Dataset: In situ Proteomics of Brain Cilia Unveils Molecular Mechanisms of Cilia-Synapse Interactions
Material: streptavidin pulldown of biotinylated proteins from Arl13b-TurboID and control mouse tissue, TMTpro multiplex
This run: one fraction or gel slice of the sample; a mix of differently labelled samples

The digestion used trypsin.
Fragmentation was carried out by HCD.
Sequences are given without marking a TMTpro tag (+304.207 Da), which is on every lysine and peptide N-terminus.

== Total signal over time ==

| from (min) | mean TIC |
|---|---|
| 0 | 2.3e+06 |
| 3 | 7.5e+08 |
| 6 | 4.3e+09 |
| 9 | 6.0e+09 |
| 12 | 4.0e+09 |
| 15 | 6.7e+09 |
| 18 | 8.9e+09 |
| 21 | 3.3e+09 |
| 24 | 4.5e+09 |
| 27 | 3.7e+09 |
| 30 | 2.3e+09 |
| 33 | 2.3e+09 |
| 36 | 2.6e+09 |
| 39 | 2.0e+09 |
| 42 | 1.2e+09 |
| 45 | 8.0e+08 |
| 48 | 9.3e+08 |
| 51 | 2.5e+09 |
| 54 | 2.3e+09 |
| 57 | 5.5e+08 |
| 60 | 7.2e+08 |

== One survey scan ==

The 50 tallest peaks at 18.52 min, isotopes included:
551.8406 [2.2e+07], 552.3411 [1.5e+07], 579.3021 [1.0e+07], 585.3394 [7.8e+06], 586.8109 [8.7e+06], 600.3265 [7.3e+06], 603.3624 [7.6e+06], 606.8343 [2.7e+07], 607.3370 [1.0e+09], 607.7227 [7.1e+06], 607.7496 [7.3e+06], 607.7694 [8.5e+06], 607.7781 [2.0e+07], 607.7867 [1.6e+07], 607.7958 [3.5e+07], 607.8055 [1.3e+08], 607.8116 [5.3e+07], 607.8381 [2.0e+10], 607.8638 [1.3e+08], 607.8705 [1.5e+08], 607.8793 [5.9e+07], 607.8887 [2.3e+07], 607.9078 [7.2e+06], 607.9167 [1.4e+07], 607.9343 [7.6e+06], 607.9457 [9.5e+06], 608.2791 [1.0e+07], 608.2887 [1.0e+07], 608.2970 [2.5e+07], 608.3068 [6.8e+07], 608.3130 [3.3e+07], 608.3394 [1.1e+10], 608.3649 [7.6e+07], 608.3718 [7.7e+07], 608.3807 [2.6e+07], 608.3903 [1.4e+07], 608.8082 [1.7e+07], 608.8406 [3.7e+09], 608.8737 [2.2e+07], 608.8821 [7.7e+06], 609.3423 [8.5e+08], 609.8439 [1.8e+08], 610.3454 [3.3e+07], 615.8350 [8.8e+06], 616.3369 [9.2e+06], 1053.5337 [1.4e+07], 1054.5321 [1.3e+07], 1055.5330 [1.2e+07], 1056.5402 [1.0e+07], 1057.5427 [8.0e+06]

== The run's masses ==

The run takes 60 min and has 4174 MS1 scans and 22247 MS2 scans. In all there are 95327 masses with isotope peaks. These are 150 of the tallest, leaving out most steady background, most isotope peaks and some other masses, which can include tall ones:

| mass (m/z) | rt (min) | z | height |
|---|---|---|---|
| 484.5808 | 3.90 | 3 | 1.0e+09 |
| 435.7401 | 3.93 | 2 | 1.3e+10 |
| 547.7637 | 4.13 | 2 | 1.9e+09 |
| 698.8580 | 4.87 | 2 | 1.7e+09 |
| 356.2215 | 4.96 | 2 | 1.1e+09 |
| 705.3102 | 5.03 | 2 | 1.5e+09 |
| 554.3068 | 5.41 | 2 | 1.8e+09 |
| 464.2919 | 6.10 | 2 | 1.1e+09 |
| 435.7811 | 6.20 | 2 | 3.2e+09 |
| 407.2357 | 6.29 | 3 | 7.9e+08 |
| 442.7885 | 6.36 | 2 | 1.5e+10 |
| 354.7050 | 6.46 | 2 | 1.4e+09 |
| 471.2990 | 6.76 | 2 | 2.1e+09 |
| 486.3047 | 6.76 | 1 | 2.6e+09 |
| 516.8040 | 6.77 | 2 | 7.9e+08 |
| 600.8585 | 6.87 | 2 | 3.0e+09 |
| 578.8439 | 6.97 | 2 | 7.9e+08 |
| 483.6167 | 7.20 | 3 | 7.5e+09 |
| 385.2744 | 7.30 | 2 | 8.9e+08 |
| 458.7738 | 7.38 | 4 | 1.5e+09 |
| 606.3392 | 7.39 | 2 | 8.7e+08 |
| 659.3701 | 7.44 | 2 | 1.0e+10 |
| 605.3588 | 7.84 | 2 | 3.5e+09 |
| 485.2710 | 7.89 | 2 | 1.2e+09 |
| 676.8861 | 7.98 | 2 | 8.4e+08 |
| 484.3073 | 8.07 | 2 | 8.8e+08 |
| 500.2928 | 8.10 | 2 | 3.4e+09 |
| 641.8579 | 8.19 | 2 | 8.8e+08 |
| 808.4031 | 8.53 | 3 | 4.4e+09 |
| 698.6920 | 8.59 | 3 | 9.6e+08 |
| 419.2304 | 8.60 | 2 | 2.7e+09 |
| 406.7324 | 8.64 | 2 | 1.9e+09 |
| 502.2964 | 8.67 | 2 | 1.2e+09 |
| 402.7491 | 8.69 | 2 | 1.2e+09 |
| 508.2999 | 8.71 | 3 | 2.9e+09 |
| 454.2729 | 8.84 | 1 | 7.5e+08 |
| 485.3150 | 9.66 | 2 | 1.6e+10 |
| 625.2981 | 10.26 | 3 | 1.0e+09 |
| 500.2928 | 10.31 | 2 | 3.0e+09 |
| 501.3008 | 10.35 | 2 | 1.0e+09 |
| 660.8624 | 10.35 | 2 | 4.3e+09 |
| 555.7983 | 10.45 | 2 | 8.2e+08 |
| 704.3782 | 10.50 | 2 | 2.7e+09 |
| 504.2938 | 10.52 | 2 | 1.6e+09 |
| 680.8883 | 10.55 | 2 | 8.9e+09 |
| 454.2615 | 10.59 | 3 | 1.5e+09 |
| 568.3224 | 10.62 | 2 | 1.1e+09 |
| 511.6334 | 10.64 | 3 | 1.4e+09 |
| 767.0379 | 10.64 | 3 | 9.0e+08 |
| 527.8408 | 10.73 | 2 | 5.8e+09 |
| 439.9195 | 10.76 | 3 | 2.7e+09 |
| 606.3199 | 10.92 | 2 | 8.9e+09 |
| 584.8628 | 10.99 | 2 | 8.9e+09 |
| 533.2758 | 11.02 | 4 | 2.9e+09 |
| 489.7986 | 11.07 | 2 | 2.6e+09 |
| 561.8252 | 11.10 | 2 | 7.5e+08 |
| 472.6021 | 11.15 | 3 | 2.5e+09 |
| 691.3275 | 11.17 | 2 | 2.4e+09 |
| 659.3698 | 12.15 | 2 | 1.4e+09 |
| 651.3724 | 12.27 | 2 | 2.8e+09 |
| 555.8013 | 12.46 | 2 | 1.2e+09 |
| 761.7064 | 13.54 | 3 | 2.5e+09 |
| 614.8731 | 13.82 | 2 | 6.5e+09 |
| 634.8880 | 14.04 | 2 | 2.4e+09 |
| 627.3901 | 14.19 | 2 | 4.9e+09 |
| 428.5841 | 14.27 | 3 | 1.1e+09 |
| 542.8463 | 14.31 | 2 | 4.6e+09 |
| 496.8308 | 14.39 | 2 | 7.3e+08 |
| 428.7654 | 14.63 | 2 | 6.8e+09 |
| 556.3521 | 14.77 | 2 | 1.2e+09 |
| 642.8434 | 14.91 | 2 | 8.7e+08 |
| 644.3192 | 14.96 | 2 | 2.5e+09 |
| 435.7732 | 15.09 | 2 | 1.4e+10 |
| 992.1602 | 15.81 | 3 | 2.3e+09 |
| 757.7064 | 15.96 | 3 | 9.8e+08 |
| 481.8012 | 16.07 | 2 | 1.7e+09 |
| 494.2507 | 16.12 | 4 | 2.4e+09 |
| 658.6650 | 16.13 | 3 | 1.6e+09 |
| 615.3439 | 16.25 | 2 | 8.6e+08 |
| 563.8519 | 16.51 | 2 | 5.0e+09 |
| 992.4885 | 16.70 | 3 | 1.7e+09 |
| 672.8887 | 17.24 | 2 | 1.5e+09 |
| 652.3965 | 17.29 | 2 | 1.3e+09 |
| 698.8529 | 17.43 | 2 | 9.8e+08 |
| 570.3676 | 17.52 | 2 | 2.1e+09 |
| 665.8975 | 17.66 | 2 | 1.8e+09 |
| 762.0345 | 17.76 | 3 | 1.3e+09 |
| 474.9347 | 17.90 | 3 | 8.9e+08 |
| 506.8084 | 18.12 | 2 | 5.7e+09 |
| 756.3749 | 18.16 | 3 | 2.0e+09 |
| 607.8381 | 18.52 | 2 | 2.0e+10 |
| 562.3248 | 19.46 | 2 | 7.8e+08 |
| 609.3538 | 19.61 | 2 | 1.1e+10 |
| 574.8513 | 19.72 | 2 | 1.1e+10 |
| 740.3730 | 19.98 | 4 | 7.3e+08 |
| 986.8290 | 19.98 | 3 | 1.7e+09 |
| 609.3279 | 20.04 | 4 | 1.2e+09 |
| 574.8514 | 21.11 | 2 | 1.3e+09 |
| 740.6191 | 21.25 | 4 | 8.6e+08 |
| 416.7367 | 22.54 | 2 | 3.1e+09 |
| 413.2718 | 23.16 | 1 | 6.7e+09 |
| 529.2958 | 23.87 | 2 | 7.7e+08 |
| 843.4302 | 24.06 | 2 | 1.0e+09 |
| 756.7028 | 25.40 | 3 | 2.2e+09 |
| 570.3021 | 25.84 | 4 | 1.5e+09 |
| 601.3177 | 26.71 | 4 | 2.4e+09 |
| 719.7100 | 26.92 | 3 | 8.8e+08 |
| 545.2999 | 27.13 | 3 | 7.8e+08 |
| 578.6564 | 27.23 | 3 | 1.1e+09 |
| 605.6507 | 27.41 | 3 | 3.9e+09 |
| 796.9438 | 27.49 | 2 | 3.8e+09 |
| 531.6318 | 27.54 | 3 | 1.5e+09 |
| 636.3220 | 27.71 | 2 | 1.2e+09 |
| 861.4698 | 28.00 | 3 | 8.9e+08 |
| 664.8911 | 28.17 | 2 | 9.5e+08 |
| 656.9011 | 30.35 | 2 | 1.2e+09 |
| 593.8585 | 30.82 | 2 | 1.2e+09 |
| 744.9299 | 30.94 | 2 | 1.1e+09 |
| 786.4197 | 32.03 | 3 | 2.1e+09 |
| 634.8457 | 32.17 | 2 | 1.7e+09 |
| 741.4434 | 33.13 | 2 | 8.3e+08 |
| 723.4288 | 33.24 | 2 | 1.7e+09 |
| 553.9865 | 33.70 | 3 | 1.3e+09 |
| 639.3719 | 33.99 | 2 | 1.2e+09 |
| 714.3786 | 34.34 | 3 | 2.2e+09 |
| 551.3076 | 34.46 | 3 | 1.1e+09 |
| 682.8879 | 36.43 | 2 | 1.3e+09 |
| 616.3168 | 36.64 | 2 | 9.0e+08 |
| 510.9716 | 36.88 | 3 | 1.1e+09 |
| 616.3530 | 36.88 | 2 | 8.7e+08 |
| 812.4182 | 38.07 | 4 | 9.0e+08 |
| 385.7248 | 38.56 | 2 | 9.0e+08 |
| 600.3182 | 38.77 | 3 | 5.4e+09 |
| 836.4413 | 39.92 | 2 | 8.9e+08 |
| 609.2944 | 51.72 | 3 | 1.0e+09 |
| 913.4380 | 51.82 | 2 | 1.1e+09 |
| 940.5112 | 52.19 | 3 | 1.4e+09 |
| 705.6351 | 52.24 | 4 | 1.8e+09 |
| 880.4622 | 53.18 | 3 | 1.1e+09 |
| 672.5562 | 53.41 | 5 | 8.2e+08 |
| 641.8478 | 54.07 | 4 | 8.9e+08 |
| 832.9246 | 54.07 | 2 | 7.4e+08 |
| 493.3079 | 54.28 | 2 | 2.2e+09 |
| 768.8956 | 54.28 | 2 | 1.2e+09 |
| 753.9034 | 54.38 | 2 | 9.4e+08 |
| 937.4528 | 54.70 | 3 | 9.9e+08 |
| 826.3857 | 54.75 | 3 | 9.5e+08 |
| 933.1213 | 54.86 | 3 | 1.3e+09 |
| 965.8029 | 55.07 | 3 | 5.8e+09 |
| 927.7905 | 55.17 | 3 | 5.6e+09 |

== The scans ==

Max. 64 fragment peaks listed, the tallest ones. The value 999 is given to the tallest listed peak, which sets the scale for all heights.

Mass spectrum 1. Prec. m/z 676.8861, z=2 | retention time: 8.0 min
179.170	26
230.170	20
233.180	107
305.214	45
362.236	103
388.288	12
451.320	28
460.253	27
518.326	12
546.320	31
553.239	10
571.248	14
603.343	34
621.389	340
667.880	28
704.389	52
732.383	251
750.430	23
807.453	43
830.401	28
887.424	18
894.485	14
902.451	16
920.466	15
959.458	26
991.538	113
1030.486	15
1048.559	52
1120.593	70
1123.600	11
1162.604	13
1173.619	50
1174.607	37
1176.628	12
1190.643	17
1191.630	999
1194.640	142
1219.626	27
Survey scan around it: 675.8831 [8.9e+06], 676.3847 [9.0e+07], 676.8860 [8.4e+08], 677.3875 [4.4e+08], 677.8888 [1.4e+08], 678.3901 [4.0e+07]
Annotated peaks: 451.320 = y1 +K, 621.389 = y3 +P(+15.99)G, 750.430 = y4 +E, 807.453 = y5 +G, 894.485 = y6 +S, 991.538 = y7 +P, 362.236 = b1 +G, 546.320 = b3 +PS, 603.343 = b4 +G, 732.383 = b5 +E, 902.451 = b7 +P(+15.99)G, 518.326 = a3, 704.389 = a5, 667.880 = prec-H2O++, 305.214 = tag ion
Ranking: {"GPSGEP(+15.99)GK": 0.75, "none of these": 0.25}

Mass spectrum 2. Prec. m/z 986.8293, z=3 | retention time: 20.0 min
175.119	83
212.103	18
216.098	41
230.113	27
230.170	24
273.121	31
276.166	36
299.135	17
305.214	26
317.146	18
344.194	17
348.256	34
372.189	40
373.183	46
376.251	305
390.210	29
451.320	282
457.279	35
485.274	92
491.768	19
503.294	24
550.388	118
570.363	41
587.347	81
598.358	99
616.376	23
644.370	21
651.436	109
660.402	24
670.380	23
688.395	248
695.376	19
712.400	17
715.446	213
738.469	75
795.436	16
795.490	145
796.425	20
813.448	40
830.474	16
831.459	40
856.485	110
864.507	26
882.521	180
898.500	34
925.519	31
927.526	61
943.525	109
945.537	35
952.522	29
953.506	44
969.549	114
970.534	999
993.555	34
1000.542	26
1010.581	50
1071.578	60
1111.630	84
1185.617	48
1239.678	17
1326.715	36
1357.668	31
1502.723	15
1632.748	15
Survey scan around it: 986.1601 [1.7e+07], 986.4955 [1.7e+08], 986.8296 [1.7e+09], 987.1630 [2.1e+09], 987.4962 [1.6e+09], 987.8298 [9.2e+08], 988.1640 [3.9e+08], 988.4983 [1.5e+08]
Annotated peaks: 451.320 = y1 +K, 550.388 = y2 +V, 651.436 = y3 +T, 738.469 = y4 +S, 795.490 = y5 +G, 882.521 = y6 +S, 1010.581 = y7 +Q, 1111.630 = y8 +T, 1239.678 = y9 +Q, 1326.715 = y10 +S, 376.251 = b1 +A, 587.347 = b3 +PN, 688.395 = b4 +T, 856.485 = b6 +PA, 943.525 = b7 +S, 1000.542 = b8 +G, 1071.578 = b9 +A, 1185.617 = b10 +N, 1357.668 = b12 +GD, 1632.748 = b15 +GSM, 864.507 = y6-H2O, 993.555 = y7-NH3, 670.380 = b4-H2O, 348.256 = a1, 660.402 = a4, 212.103 = PN internal, 216.098 = NT internal, 230.113 = QT internal, 273.121 = QSG internal, 299.135 = SQT-H2O internal, 317.146 = SQT internal, 305.214 = tag ion
Ranking: {"APNTPASGANGDGSMSQTQSGSTVK": 0.99}

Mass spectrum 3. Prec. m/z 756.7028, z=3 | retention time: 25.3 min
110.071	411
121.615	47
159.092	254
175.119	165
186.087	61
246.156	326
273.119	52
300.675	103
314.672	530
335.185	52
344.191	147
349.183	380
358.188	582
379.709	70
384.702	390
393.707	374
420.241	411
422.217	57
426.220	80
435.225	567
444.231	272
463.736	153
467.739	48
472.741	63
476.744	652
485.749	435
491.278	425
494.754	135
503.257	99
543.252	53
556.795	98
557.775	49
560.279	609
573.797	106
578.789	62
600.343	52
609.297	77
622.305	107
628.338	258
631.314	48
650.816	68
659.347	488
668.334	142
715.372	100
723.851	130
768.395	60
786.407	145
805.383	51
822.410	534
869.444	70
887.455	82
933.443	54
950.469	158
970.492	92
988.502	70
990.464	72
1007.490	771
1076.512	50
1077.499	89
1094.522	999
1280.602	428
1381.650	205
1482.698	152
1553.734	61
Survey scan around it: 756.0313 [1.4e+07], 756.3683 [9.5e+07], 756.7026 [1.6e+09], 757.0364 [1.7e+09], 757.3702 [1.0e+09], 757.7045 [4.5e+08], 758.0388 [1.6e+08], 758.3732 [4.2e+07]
Annotated peaks: 175.119 = y1 +R, 246.156 = y2 +A, 503.257 = y5 +GAE, 560.279 = y6 +G, 659.347 = y7 +V, 822.410 = y8 +Y, 950.469 = y9 +Q, 1007.490 = y10 +G, 1094.522 = y11 +S, 1280.602 = y12 +W, 1381.650 = y13 +T, 1482.698 = y14 +T, 1553.734 = y15 +A, 420.241 = b1 +N(+0.98), 491.278 = b2 +A, 628.338 = b3 +H, 314.672 = b3++, 715.372 = b4 +S, 358.188 = b4++, 786.407 = b5 +A, 393.707 = b5++, 887.455 = b6 +T, 444.231 = b6++, 988.502 = b7 +T, 494.754 = b7++, 631.314 = b9++ +WS, 723.851 = b11++ +GQ, 805.383 = b12++ +Y, 543.252 = y6-NH3, 933.443 = y9-NH3, 990.464 = y10-NH3, 1076.512 = y11-H2O, 1077.499 = y11-NH3, 349.183 = b4-H2O++, 768.395 = b5-H2O, 384.702 = b5-H2O++, 869.444 = b6-H2O, 435.225 = b6-H2O++, 970.492 = b7-H2O, 485.749 = b7-H2O++, 578.789 = b8-H2O++, 622.305 = b9-H2O++, 650.816 = b10-H2O++, 600.343 = a3, 186.087 = GQ internal, 273.119 = SGQ internal, 110.071 = imm(H), 159.092 = imm(W)
Ranking: {"N(+0.98)AHSATTWSGQYVGGAEAR": 0.99}

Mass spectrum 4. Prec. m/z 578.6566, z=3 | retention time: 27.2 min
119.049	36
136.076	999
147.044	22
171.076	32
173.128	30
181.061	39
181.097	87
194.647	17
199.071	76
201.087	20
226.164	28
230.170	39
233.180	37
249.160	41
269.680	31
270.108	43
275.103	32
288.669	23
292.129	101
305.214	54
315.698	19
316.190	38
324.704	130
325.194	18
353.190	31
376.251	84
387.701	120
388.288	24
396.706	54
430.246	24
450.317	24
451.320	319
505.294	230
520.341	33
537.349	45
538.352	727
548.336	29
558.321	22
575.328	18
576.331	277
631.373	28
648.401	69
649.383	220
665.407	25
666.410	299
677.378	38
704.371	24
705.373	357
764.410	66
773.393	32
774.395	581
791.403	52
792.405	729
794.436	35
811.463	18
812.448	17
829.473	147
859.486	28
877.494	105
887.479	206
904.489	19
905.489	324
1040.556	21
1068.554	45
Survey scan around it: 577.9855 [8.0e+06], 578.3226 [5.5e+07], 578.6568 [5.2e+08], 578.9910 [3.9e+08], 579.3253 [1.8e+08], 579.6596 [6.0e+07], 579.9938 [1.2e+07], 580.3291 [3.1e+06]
Annotated peaks: 451.320 = y1 +K, 226.164 = y1++, 538.352 = y2 +S, 269.680 = y2++, 666.410 = y3 +Q, 829.473 = y4 +Y, 376.251 = b1 +A, 505.294 = b2 +E, 576.331 = b3 +A, 705.373 = b4 +E, 792.405 = b5 +S, 905.489 = b6 +L, 1068.554 = b7 +Y, 520.341 = y2-H2O, 648.401 = y3-H2O, 649.383 = y3-NH3, 324.704 = y3-H2O++, 325.194 = y3-NH3++, 811.463 = y4-H2O, 812.448 = y4-NH3, 558.321 = b3-H2O, 774.395 = b5-H2O, 887.479 = b6-H2O, 548.336 = a3, 677.378 = a4, 764.410 = a5, 877.494 = a6, 1040.556 = a7, 201.087 = EA internal, 292.129 = YQ internal, 136.076 = imm(Y), 305.214 = tag ion
Ranking: {"AEAESLYQSK": 0.99}

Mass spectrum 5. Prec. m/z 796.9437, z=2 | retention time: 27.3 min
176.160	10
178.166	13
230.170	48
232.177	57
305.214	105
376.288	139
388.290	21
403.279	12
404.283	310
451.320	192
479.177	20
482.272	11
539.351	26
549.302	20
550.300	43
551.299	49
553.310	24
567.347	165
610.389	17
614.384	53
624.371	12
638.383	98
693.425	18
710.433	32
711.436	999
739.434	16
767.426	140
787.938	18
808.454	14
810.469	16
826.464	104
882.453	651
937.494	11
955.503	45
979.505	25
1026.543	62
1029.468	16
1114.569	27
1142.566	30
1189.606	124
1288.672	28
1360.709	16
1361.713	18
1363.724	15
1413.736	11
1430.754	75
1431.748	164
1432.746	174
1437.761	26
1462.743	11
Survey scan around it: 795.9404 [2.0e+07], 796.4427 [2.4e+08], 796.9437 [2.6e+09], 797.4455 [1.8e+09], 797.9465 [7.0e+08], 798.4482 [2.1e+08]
Annotated peaks: 451.320 = y1 +K, 614.384 = y2 +Y, 711.436 = y3 +P, 826.464 = y4 +D, 955.503 = y5 +E, 1026.543 = y6 +A, 1189.606 = y7 +Y, 404.283 = b1 +V, 567.347 = b2 +Y, 638.383 = b3 +A, 767.426 = b4 +E, 882.453 = b5 +D, 979.505 = b6 +P, 1142.566 = b7 +Y, 693.425 = y3-H2O, 808.454 = y4-H2O, 937.494 = y5-H2O, 376.288 = a1, 539.351 = a2, 610.389 = a3, 739.434 = a4, 1114.569 = a7, 787.938 = prec-H2O++, 479.177 = YAED internal, 305.214 = tag ion
Ranking: {"VYAEDPYK": 0.99}

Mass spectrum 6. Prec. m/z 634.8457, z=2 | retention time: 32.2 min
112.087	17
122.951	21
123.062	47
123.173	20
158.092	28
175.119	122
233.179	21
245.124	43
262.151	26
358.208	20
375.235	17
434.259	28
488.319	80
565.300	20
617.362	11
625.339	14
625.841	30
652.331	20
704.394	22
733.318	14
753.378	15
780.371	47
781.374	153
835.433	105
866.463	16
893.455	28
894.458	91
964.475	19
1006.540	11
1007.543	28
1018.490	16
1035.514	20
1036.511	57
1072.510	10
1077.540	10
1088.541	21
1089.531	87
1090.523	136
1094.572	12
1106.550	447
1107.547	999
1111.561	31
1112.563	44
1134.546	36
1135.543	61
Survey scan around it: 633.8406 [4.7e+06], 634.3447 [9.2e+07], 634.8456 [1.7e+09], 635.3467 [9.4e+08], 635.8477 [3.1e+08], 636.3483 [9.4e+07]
Annotated peaks: 175.119 = y1 +R, 262.151 = y2 +S, 375.235 = y3 +L, 488.319 = y4 +I, 617.362 = y5 +E, 704.394 = y6 +S, 835.433 = y7 +M, 434.259 = b1 +E, 565.300 = b2 +M, 652.331 = b3 +S, 781.374 = b4 +E, 894.458 = b5 +I, 1007.543 = b6 +L, 1094.572 = b7 +S, 158.092 = y1-NH3, 245.124 = y2-NH3, 358.208 = y3-NH3, 753.378 = a4, 866.463 = a5, 625.841 = prec-H2O++, 112.087 = imm(R-NH3)
Ranking: {"EMSEILSR": 0.99}

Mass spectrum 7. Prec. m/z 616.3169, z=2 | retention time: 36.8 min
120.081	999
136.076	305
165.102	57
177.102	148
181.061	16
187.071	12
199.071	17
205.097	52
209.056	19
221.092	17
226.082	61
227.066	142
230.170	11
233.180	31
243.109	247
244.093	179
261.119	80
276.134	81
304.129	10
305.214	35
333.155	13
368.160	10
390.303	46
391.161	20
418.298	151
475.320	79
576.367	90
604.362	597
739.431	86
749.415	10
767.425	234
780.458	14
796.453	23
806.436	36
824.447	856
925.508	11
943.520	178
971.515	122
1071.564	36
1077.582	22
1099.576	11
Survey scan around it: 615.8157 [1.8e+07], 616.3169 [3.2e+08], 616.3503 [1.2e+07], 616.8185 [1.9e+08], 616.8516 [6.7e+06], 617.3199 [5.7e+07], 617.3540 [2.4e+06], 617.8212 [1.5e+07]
Annotated peaks: 261.119 = y2 +QN, 418.298 = b1 +L, 475.320 = b2 +G, 604.362 = b3 +E, 767.425 = b4 +Y, 824.447 = b5 +G, 971.515 = b6 +F, 1099.576 = b7 +Q, 243.109 = y2-H2O, 244.093 = y2-NH3, 391.161 = y3-NH3, 749.415 = b4-H2O, 806.436 = b5-H2O, 390.303 = a1, 576.367 = a3, 739.431 = a4, 796.453 = a5, 943.520 = a6, 177.102 = GF-CO internal, 187.071 = GE internal, 205.097 = GF internal, 221.092 = YG internal, 276.134 = FQ internal, 333.155 = GFQ internal, 368.160 = YGF internal, 120.081 = imm(F), 136.076 = imm(Y), 305.214 = tag ion
Ranking: {"LGEYGFQN": 0.99}

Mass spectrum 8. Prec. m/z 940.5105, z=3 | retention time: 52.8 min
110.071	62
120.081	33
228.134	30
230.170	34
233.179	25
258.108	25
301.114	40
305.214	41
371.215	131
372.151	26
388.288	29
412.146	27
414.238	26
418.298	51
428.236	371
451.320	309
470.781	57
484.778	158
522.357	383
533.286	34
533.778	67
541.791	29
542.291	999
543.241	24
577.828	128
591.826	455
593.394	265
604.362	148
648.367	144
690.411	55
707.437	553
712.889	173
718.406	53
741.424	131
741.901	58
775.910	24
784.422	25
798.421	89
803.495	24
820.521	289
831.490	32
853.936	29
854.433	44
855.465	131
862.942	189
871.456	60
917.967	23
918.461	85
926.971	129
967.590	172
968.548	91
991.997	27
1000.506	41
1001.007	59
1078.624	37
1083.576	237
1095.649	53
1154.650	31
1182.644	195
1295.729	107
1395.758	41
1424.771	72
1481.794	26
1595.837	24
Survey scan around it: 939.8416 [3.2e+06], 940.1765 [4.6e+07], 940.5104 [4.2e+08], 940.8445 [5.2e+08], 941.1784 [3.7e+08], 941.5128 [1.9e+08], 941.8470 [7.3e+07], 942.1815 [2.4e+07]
Annotated peaks: 451.320 = y1 +K, 522.357 = y2 +A, 593.394 = y3 +A, 707.437 = y4 +N, 820.521 = y5 +I, 967.590 = y6 +F, 1095.649 = y7 +Q, 1395.758 = y10 +GNE, 418.298 = b1 +L, 604.362 = b3 +GE, 741.424 = b4 +H, 371.215 = b4++, 855.465 = b5 +N, 428.236 = b5++, 968.548 = b6 +I, 484.778 = b6++, 1083.576 = b7 +D, 542.291 = b7++, 1182.644 = b8 +V, 591.826 = b8++, 1295.729 = b9 +L, 648.367 = b9++, 1424.771 = b10 +E, 712.889 = b10++, 1481.794 = b11 +G, 1595.837 = b12 +N, 798.421 = b12++, 862.942 = b13++ +E, 926.971 = b14++ +Q, 1000.506 = b15++ +F, 690.411 = y4-NH3, 803.495 = y5-NH3, 1078.624 = y7-NH3, 533.286 = b7-H2O++, 533.778 = b7-NH3++, 853.936 = b13-H2O++, 854.433 = b13-NH3++, 917.967 = b14-H2O++, 918.461 = b14-NH3++, 991.997 = b15-NH3++, 1154.650 = a8, 228.134 = NI internal, 258.108 = EQ internal, 301.114 = EGN internal, 372.151 = NEQ internal, 110.071 = imm(H), 120.081 = imm(F), 305.214 = tag ion, 1001.007 = b15++ isotope
Ranking: {"LGEHNIDVLEGNEQFINAAK": 0.99}

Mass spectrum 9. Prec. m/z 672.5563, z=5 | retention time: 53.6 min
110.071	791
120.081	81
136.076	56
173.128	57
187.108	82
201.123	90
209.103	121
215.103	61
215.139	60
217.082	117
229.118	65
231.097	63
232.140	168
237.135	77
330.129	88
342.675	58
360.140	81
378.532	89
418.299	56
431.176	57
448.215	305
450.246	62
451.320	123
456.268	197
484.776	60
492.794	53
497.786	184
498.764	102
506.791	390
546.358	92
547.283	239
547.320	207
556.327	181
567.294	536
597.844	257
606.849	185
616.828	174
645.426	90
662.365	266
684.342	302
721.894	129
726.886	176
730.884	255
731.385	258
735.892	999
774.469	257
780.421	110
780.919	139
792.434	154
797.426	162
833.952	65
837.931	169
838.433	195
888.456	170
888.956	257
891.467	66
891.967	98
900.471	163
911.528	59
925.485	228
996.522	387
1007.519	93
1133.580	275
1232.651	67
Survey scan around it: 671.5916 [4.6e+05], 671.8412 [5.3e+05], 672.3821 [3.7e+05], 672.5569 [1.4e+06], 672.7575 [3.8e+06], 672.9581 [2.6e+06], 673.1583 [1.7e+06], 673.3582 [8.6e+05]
Annotated peaks: 232.140 = y2 +GR, 448.215 = y4 +SE, 547.283 = y5 +V, 684.342 = y6 +H, 342.675 = y6++, 797.426 = y7 +I, 925.485 = y8 +Q, 996.522 = y9 +A, 498.764 = y9++, 1133.580 = y10 +H, 567.294 = y10++, 378.532 = y10+++, 1232.651 = y11 +V, 616.828 = y11++, 730.884 = y13++ +DL, 780.421 = y14++ +V, 837.931 = y15++ +D, 888.456 = y16++ +T, 418.299 = b1 +L, 546.358 = b2 +Q, 645.426 = b3 +V, 774.469 = b4 +E, 911.528 = b5 +H, 456.268 = b5++, 506.791 = b6++ +T, 556.327 = b7++ +V, 606.849 = b8++ +T, 735.892 = b10++ +EE, 792.434 = b11++ +I, 900.471 = b13++ +TD, 1007.519 = b15++ +VD, 497.786 = b6-H2O++, 547.320 = b7-H2O++, 597.844 = b8-H2O++, 662.365 = b9-H2O++, 726.886 = b10-H2O++, 833.952 = b12-H2O++, 891.467 = b13-H2O++, 173.128 = TV-CO internal, 187.108 = VS internal, 201.123 = TV internal, 209.103 = HA internal, 215.103 = DV internal, 215.139 = IT internal, 217.082 = TD internal, 229.118 = VE internal, 231.097 = TE internal, 237.135 = VH internal, 330.129 = DVD internal, 360.140 = TEE internal, 431.176 = TDVD internal, 450.246 = HAQI internal, 110.071 = imm(H), 731.385 = y13++ isotope, 780.919 = y14++ isotope, 838.433 = y15++ isotope, 888.956 = y16++ isotope, 891.967 = b13-H2O++ isotope
Ranking: {"LQVEHTVTEEITDVDLVHAQIHVSEGR": 0.99}

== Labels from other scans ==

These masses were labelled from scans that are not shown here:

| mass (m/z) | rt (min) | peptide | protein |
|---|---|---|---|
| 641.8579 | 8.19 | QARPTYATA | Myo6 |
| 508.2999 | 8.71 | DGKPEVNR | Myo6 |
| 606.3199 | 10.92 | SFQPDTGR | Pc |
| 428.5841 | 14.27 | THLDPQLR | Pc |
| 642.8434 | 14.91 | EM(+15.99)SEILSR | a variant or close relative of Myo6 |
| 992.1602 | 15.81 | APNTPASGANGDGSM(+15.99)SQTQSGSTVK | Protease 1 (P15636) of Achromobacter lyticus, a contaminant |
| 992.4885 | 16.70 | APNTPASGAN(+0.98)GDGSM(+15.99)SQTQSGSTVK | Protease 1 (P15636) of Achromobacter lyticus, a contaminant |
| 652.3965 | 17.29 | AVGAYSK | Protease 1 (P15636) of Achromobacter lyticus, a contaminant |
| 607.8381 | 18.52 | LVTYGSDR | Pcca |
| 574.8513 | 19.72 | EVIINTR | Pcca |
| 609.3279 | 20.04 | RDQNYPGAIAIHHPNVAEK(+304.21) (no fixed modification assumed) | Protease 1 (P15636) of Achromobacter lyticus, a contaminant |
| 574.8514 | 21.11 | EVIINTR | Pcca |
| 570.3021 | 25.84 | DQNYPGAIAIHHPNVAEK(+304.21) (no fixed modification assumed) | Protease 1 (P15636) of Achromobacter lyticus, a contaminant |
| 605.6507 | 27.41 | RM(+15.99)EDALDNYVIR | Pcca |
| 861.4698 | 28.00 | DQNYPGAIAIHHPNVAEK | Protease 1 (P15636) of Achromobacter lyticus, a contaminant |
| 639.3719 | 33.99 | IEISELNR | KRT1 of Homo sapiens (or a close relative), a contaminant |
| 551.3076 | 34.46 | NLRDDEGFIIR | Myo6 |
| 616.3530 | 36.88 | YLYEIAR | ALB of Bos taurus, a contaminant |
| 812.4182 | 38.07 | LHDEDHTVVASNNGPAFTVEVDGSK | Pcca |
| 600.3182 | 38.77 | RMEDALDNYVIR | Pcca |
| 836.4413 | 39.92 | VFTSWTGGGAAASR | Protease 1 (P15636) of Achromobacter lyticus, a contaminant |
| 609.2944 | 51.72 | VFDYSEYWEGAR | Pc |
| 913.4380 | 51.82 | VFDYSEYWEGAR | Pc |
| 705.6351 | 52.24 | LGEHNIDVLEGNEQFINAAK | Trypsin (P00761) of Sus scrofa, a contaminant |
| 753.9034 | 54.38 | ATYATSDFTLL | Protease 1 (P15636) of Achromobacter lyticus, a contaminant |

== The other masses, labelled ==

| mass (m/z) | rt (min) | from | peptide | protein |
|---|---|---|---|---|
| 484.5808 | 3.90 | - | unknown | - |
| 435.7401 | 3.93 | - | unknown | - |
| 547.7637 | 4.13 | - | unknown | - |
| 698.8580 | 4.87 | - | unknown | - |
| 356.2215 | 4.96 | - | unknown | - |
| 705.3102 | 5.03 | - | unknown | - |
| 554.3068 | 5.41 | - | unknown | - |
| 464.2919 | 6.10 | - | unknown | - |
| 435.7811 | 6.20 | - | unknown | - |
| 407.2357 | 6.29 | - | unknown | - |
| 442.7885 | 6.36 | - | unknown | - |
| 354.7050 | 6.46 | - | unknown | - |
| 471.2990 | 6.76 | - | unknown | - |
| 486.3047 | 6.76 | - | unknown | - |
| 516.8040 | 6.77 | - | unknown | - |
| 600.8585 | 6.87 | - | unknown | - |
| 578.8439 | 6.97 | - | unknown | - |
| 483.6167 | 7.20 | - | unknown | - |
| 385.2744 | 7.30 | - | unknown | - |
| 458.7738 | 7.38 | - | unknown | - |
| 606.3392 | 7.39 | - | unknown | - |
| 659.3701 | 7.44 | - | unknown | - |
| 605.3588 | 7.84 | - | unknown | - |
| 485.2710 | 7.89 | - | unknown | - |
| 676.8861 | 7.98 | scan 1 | GPSGEP(+15.99)GK (uncertain) | Col3a1 (or a close relative), if the peptide is right |
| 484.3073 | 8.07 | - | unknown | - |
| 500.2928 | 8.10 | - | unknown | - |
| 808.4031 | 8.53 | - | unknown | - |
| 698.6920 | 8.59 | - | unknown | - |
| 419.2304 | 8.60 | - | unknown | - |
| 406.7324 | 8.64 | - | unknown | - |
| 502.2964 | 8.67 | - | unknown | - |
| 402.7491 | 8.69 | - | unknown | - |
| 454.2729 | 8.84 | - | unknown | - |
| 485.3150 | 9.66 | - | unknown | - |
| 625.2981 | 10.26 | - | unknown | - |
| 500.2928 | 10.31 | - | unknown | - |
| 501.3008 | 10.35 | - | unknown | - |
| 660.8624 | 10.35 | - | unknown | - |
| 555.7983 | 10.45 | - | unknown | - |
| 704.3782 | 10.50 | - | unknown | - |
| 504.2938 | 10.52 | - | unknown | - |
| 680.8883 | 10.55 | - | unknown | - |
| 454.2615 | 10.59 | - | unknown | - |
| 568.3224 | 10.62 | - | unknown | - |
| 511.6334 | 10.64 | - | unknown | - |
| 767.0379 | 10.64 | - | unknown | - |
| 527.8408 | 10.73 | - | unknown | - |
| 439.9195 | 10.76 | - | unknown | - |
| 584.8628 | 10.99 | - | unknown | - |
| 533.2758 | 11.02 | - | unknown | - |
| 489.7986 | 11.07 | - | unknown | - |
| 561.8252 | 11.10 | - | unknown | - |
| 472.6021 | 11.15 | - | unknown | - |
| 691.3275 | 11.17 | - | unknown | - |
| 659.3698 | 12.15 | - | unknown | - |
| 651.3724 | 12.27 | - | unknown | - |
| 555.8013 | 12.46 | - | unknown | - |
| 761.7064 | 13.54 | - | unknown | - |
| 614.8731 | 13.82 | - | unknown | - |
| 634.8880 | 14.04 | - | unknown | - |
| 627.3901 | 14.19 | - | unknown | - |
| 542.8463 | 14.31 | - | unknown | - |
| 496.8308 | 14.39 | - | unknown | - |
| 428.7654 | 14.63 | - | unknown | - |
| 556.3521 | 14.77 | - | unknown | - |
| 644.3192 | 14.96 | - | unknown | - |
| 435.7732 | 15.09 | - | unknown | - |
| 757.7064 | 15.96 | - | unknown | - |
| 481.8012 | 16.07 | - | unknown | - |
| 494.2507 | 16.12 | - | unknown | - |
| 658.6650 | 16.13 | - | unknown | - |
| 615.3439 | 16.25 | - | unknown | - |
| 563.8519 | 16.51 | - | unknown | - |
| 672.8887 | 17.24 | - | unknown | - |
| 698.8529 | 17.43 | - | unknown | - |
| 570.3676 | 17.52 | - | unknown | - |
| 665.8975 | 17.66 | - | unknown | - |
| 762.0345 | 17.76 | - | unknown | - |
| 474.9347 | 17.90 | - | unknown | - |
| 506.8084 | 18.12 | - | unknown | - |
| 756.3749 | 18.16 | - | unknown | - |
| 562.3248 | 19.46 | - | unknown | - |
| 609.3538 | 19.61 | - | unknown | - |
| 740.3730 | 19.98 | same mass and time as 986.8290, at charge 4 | APNTPASGANGDGSMSQTQSGSTVK | Protease 1 (P15636) of Achromobacter lyticus, a contaminant |
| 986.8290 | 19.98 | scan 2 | APNTPASGANGDGSMSQTQSGSTVK | Protease 1 (P15636) of Achromobacter lyticus, a contaminant |
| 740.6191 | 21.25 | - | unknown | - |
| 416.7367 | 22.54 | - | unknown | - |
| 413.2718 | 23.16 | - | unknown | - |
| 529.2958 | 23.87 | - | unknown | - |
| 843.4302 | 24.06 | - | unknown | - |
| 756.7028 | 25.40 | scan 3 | N(+0.98)AHSATTWSGQYVGGAEAR | Streptavidin (P22629) of Streptomyces avidinii, a contaminant |
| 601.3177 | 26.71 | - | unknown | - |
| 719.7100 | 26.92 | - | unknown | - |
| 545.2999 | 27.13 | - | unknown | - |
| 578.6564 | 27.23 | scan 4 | AEAESLYQSK | KRT1 of Homo sapiens (or a close relative), a contaminant |
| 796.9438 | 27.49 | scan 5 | VYAEDPYK | Pcca |
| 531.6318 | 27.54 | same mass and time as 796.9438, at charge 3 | VYAEDPYK | Pcca |
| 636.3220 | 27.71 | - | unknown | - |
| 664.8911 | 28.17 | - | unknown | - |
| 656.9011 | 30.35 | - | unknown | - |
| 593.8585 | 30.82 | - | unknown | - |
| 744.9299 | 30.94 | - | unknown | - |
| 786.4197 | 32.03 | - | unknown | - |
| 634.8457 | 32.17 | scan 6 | EMSEILSR | a variant or close relative of Myo6 |
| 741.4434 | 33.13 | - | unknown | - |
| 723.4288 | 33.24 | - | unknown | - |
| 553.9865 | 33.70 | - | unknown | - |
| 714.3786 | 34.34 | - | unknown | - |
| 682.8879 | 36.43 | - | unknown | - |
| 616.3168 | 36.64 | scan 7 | LGEYGFQN | ALB of Bos taurus, a contaminant |
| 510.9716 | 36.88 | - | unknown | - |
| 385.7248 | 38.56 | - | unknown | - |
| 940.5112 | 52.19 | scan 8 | LGEHNIDVLEGNEQFINAAK | Trypsin (P00761) of Sus scrofa, a contaminant |
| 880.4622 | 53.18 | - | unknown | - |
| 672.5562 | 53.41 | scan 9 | LQVEHTVTEEITDVDLVHAQIHVSEGR | Pc |
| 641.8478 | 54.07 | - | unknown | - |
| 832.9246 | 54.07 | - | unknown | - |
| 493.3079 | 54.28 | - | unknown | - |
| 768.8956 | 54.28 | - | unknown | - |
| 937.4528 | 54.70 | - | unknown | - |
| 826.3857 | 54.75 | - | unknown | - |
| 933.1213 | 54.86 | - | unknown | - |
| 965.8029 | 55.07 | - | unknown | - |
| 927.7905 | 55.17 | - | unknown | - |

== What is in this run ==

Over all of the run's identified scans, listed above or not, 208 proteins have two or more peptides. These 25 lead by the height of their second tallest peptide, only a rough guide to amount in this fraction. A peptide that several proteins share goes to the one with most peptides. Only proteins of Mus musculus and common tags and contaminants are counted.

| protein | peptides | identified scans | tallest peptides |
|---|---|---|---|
| Propionyl-CoA carboxylase alpha chain, mitochondrial (Pcca, Q91ZA3) | 85 | 226 | 2.0e+10 1.1e+10 5.4e+09 |
| Unconventional myosin-VI (Myo6, Q64331) | 36 | 57 | 2.9e+09 1.7e+09 1.1e+09 |
| Protease 1 (P15636, Achromobacter lyticus), a common contaminant | 41 | 254 | 2.3e+09 1.5e+09 1.3e+09 |
| Pyruvate carboxylase, mitochondrial (Pc, Q05920) | 80 | 144 | 8.9e+09 1.1e+09 1.1e+09 |
| Keratin, type II cytoskeletal 1 (KRT1, P04264, Homo sapiens), a common contaminant | 35 | 59 | 1.2e+09 1.1e+09 6.3e+08 |
| Albumin (ALB, P02769, Bos taurus), a common contaminant | 29 | 49 | 2.4e+09 9.0e+08 8.7e+08 |
| Streptavidin (P22629, Streptomyces avidinii), a common contaminant | 32 | 249 | 5.1e+09 6.9e+08 6.8e+08 |
| Alpha-1-antiproteinase (SERPINA1, P34955, Bos taurus), a common contaminant | 11 | 12 | 4.9e+08 4.7e+08 1.8e+08 |
| Collagen alpha-1(III) chain (Col3a1, P08121) | 20 | 33 | 8.4e+08 3.8e+08 2.9e+08 |
| Keratin, type I cytoskeletal 9 (KRT9, P35527, Homo sapiens), a common contaminant | 27 | 47 | 3.4e+08 2.6e+08 2.2e+08 |
| Trypsin (P00761, Sus scrofa), a common contaminant | 17 | 39 | 1.8e+09 1.9e+08 1.7e+08 |
| Collagen alpha-1(I) chain (Col1a1, P11087) | 17 | 29 | 2.1e+08 1.4e+08 1.3e+08 |
| Keratin, type I cytoskeletal 10 (KRT10, P13645, Homo sapiens), a common contaminant | 20 | 21 | 4.0e+08 1.4e+08 8.9e+07 |
| Methylcrotonoyl-CoA carboxylase subunit alpha, mitochondrial (Mccc1, Q99MR8) | 22 | 37 | 3.7e+08 1.3e+08 3.8e+07 |
| Keratin, type II cytoskeletal 2 epidermal (KRT2, P35908, Homo sapiens), a common contaminant | 13 | 18 | 4.5e+08 1.1e+08 5.2e+07 |
| AHNAK nucleoprotein (Ahnak, E9Q616) | 33 | 34 | 1.0e+08 8.1e+07 4.1e+07 |
| Malate dehydrogenase, cytoplasmic (Mdh1, P14152) | 4 | 4 | 9.3e+07 7.6e+07 7.5e+07 |
| Acetyl-CoA carboxylase 1 (Acaca, Q5SWU9) | 19 | 22 | 7.7e+07 6.8e+07 5.4e+07 |
| Neural cell adhesion molecule 1 (Ncam1, P13595) | 9 | 11 | 2.4e+08 6.8e+07 3.7e+07 |
| Collagen alpha-2(I) chain (Col1a2, Q01149) | 10 | 13 | 1.4e+08 6.0e+07 3.4e+07 |
| Alpha-2-HS-glycoprotein (AHSG, P12763, Bos taurus), a common contaminant | 9 | 11 | 3.1e+08 5.6e+07 1.7e+07 |
| Hemoglobin subunit alpha (Hba, P01942) | 3 | 3 | 2.9e+08 5.1e+07 2.2e+06 |
| Elongation factor 1-alpha 1 (Eef1a1, P10126) | 3 | 4 | 7.6e+07 3.4e+07 3.2e+06 |
| Actin, cytoplasmic 2 (Actg1, P63260) (or a close relative) | 7 | 9 | 9.6e+07 2.9e+07 3.2e+06 |
| Hornerin (HRNR, Q86YZ3, Homo sapiens), a common contaminant | 8 | 8 | 3.5e+08 2.6e+07 1.4e+07 |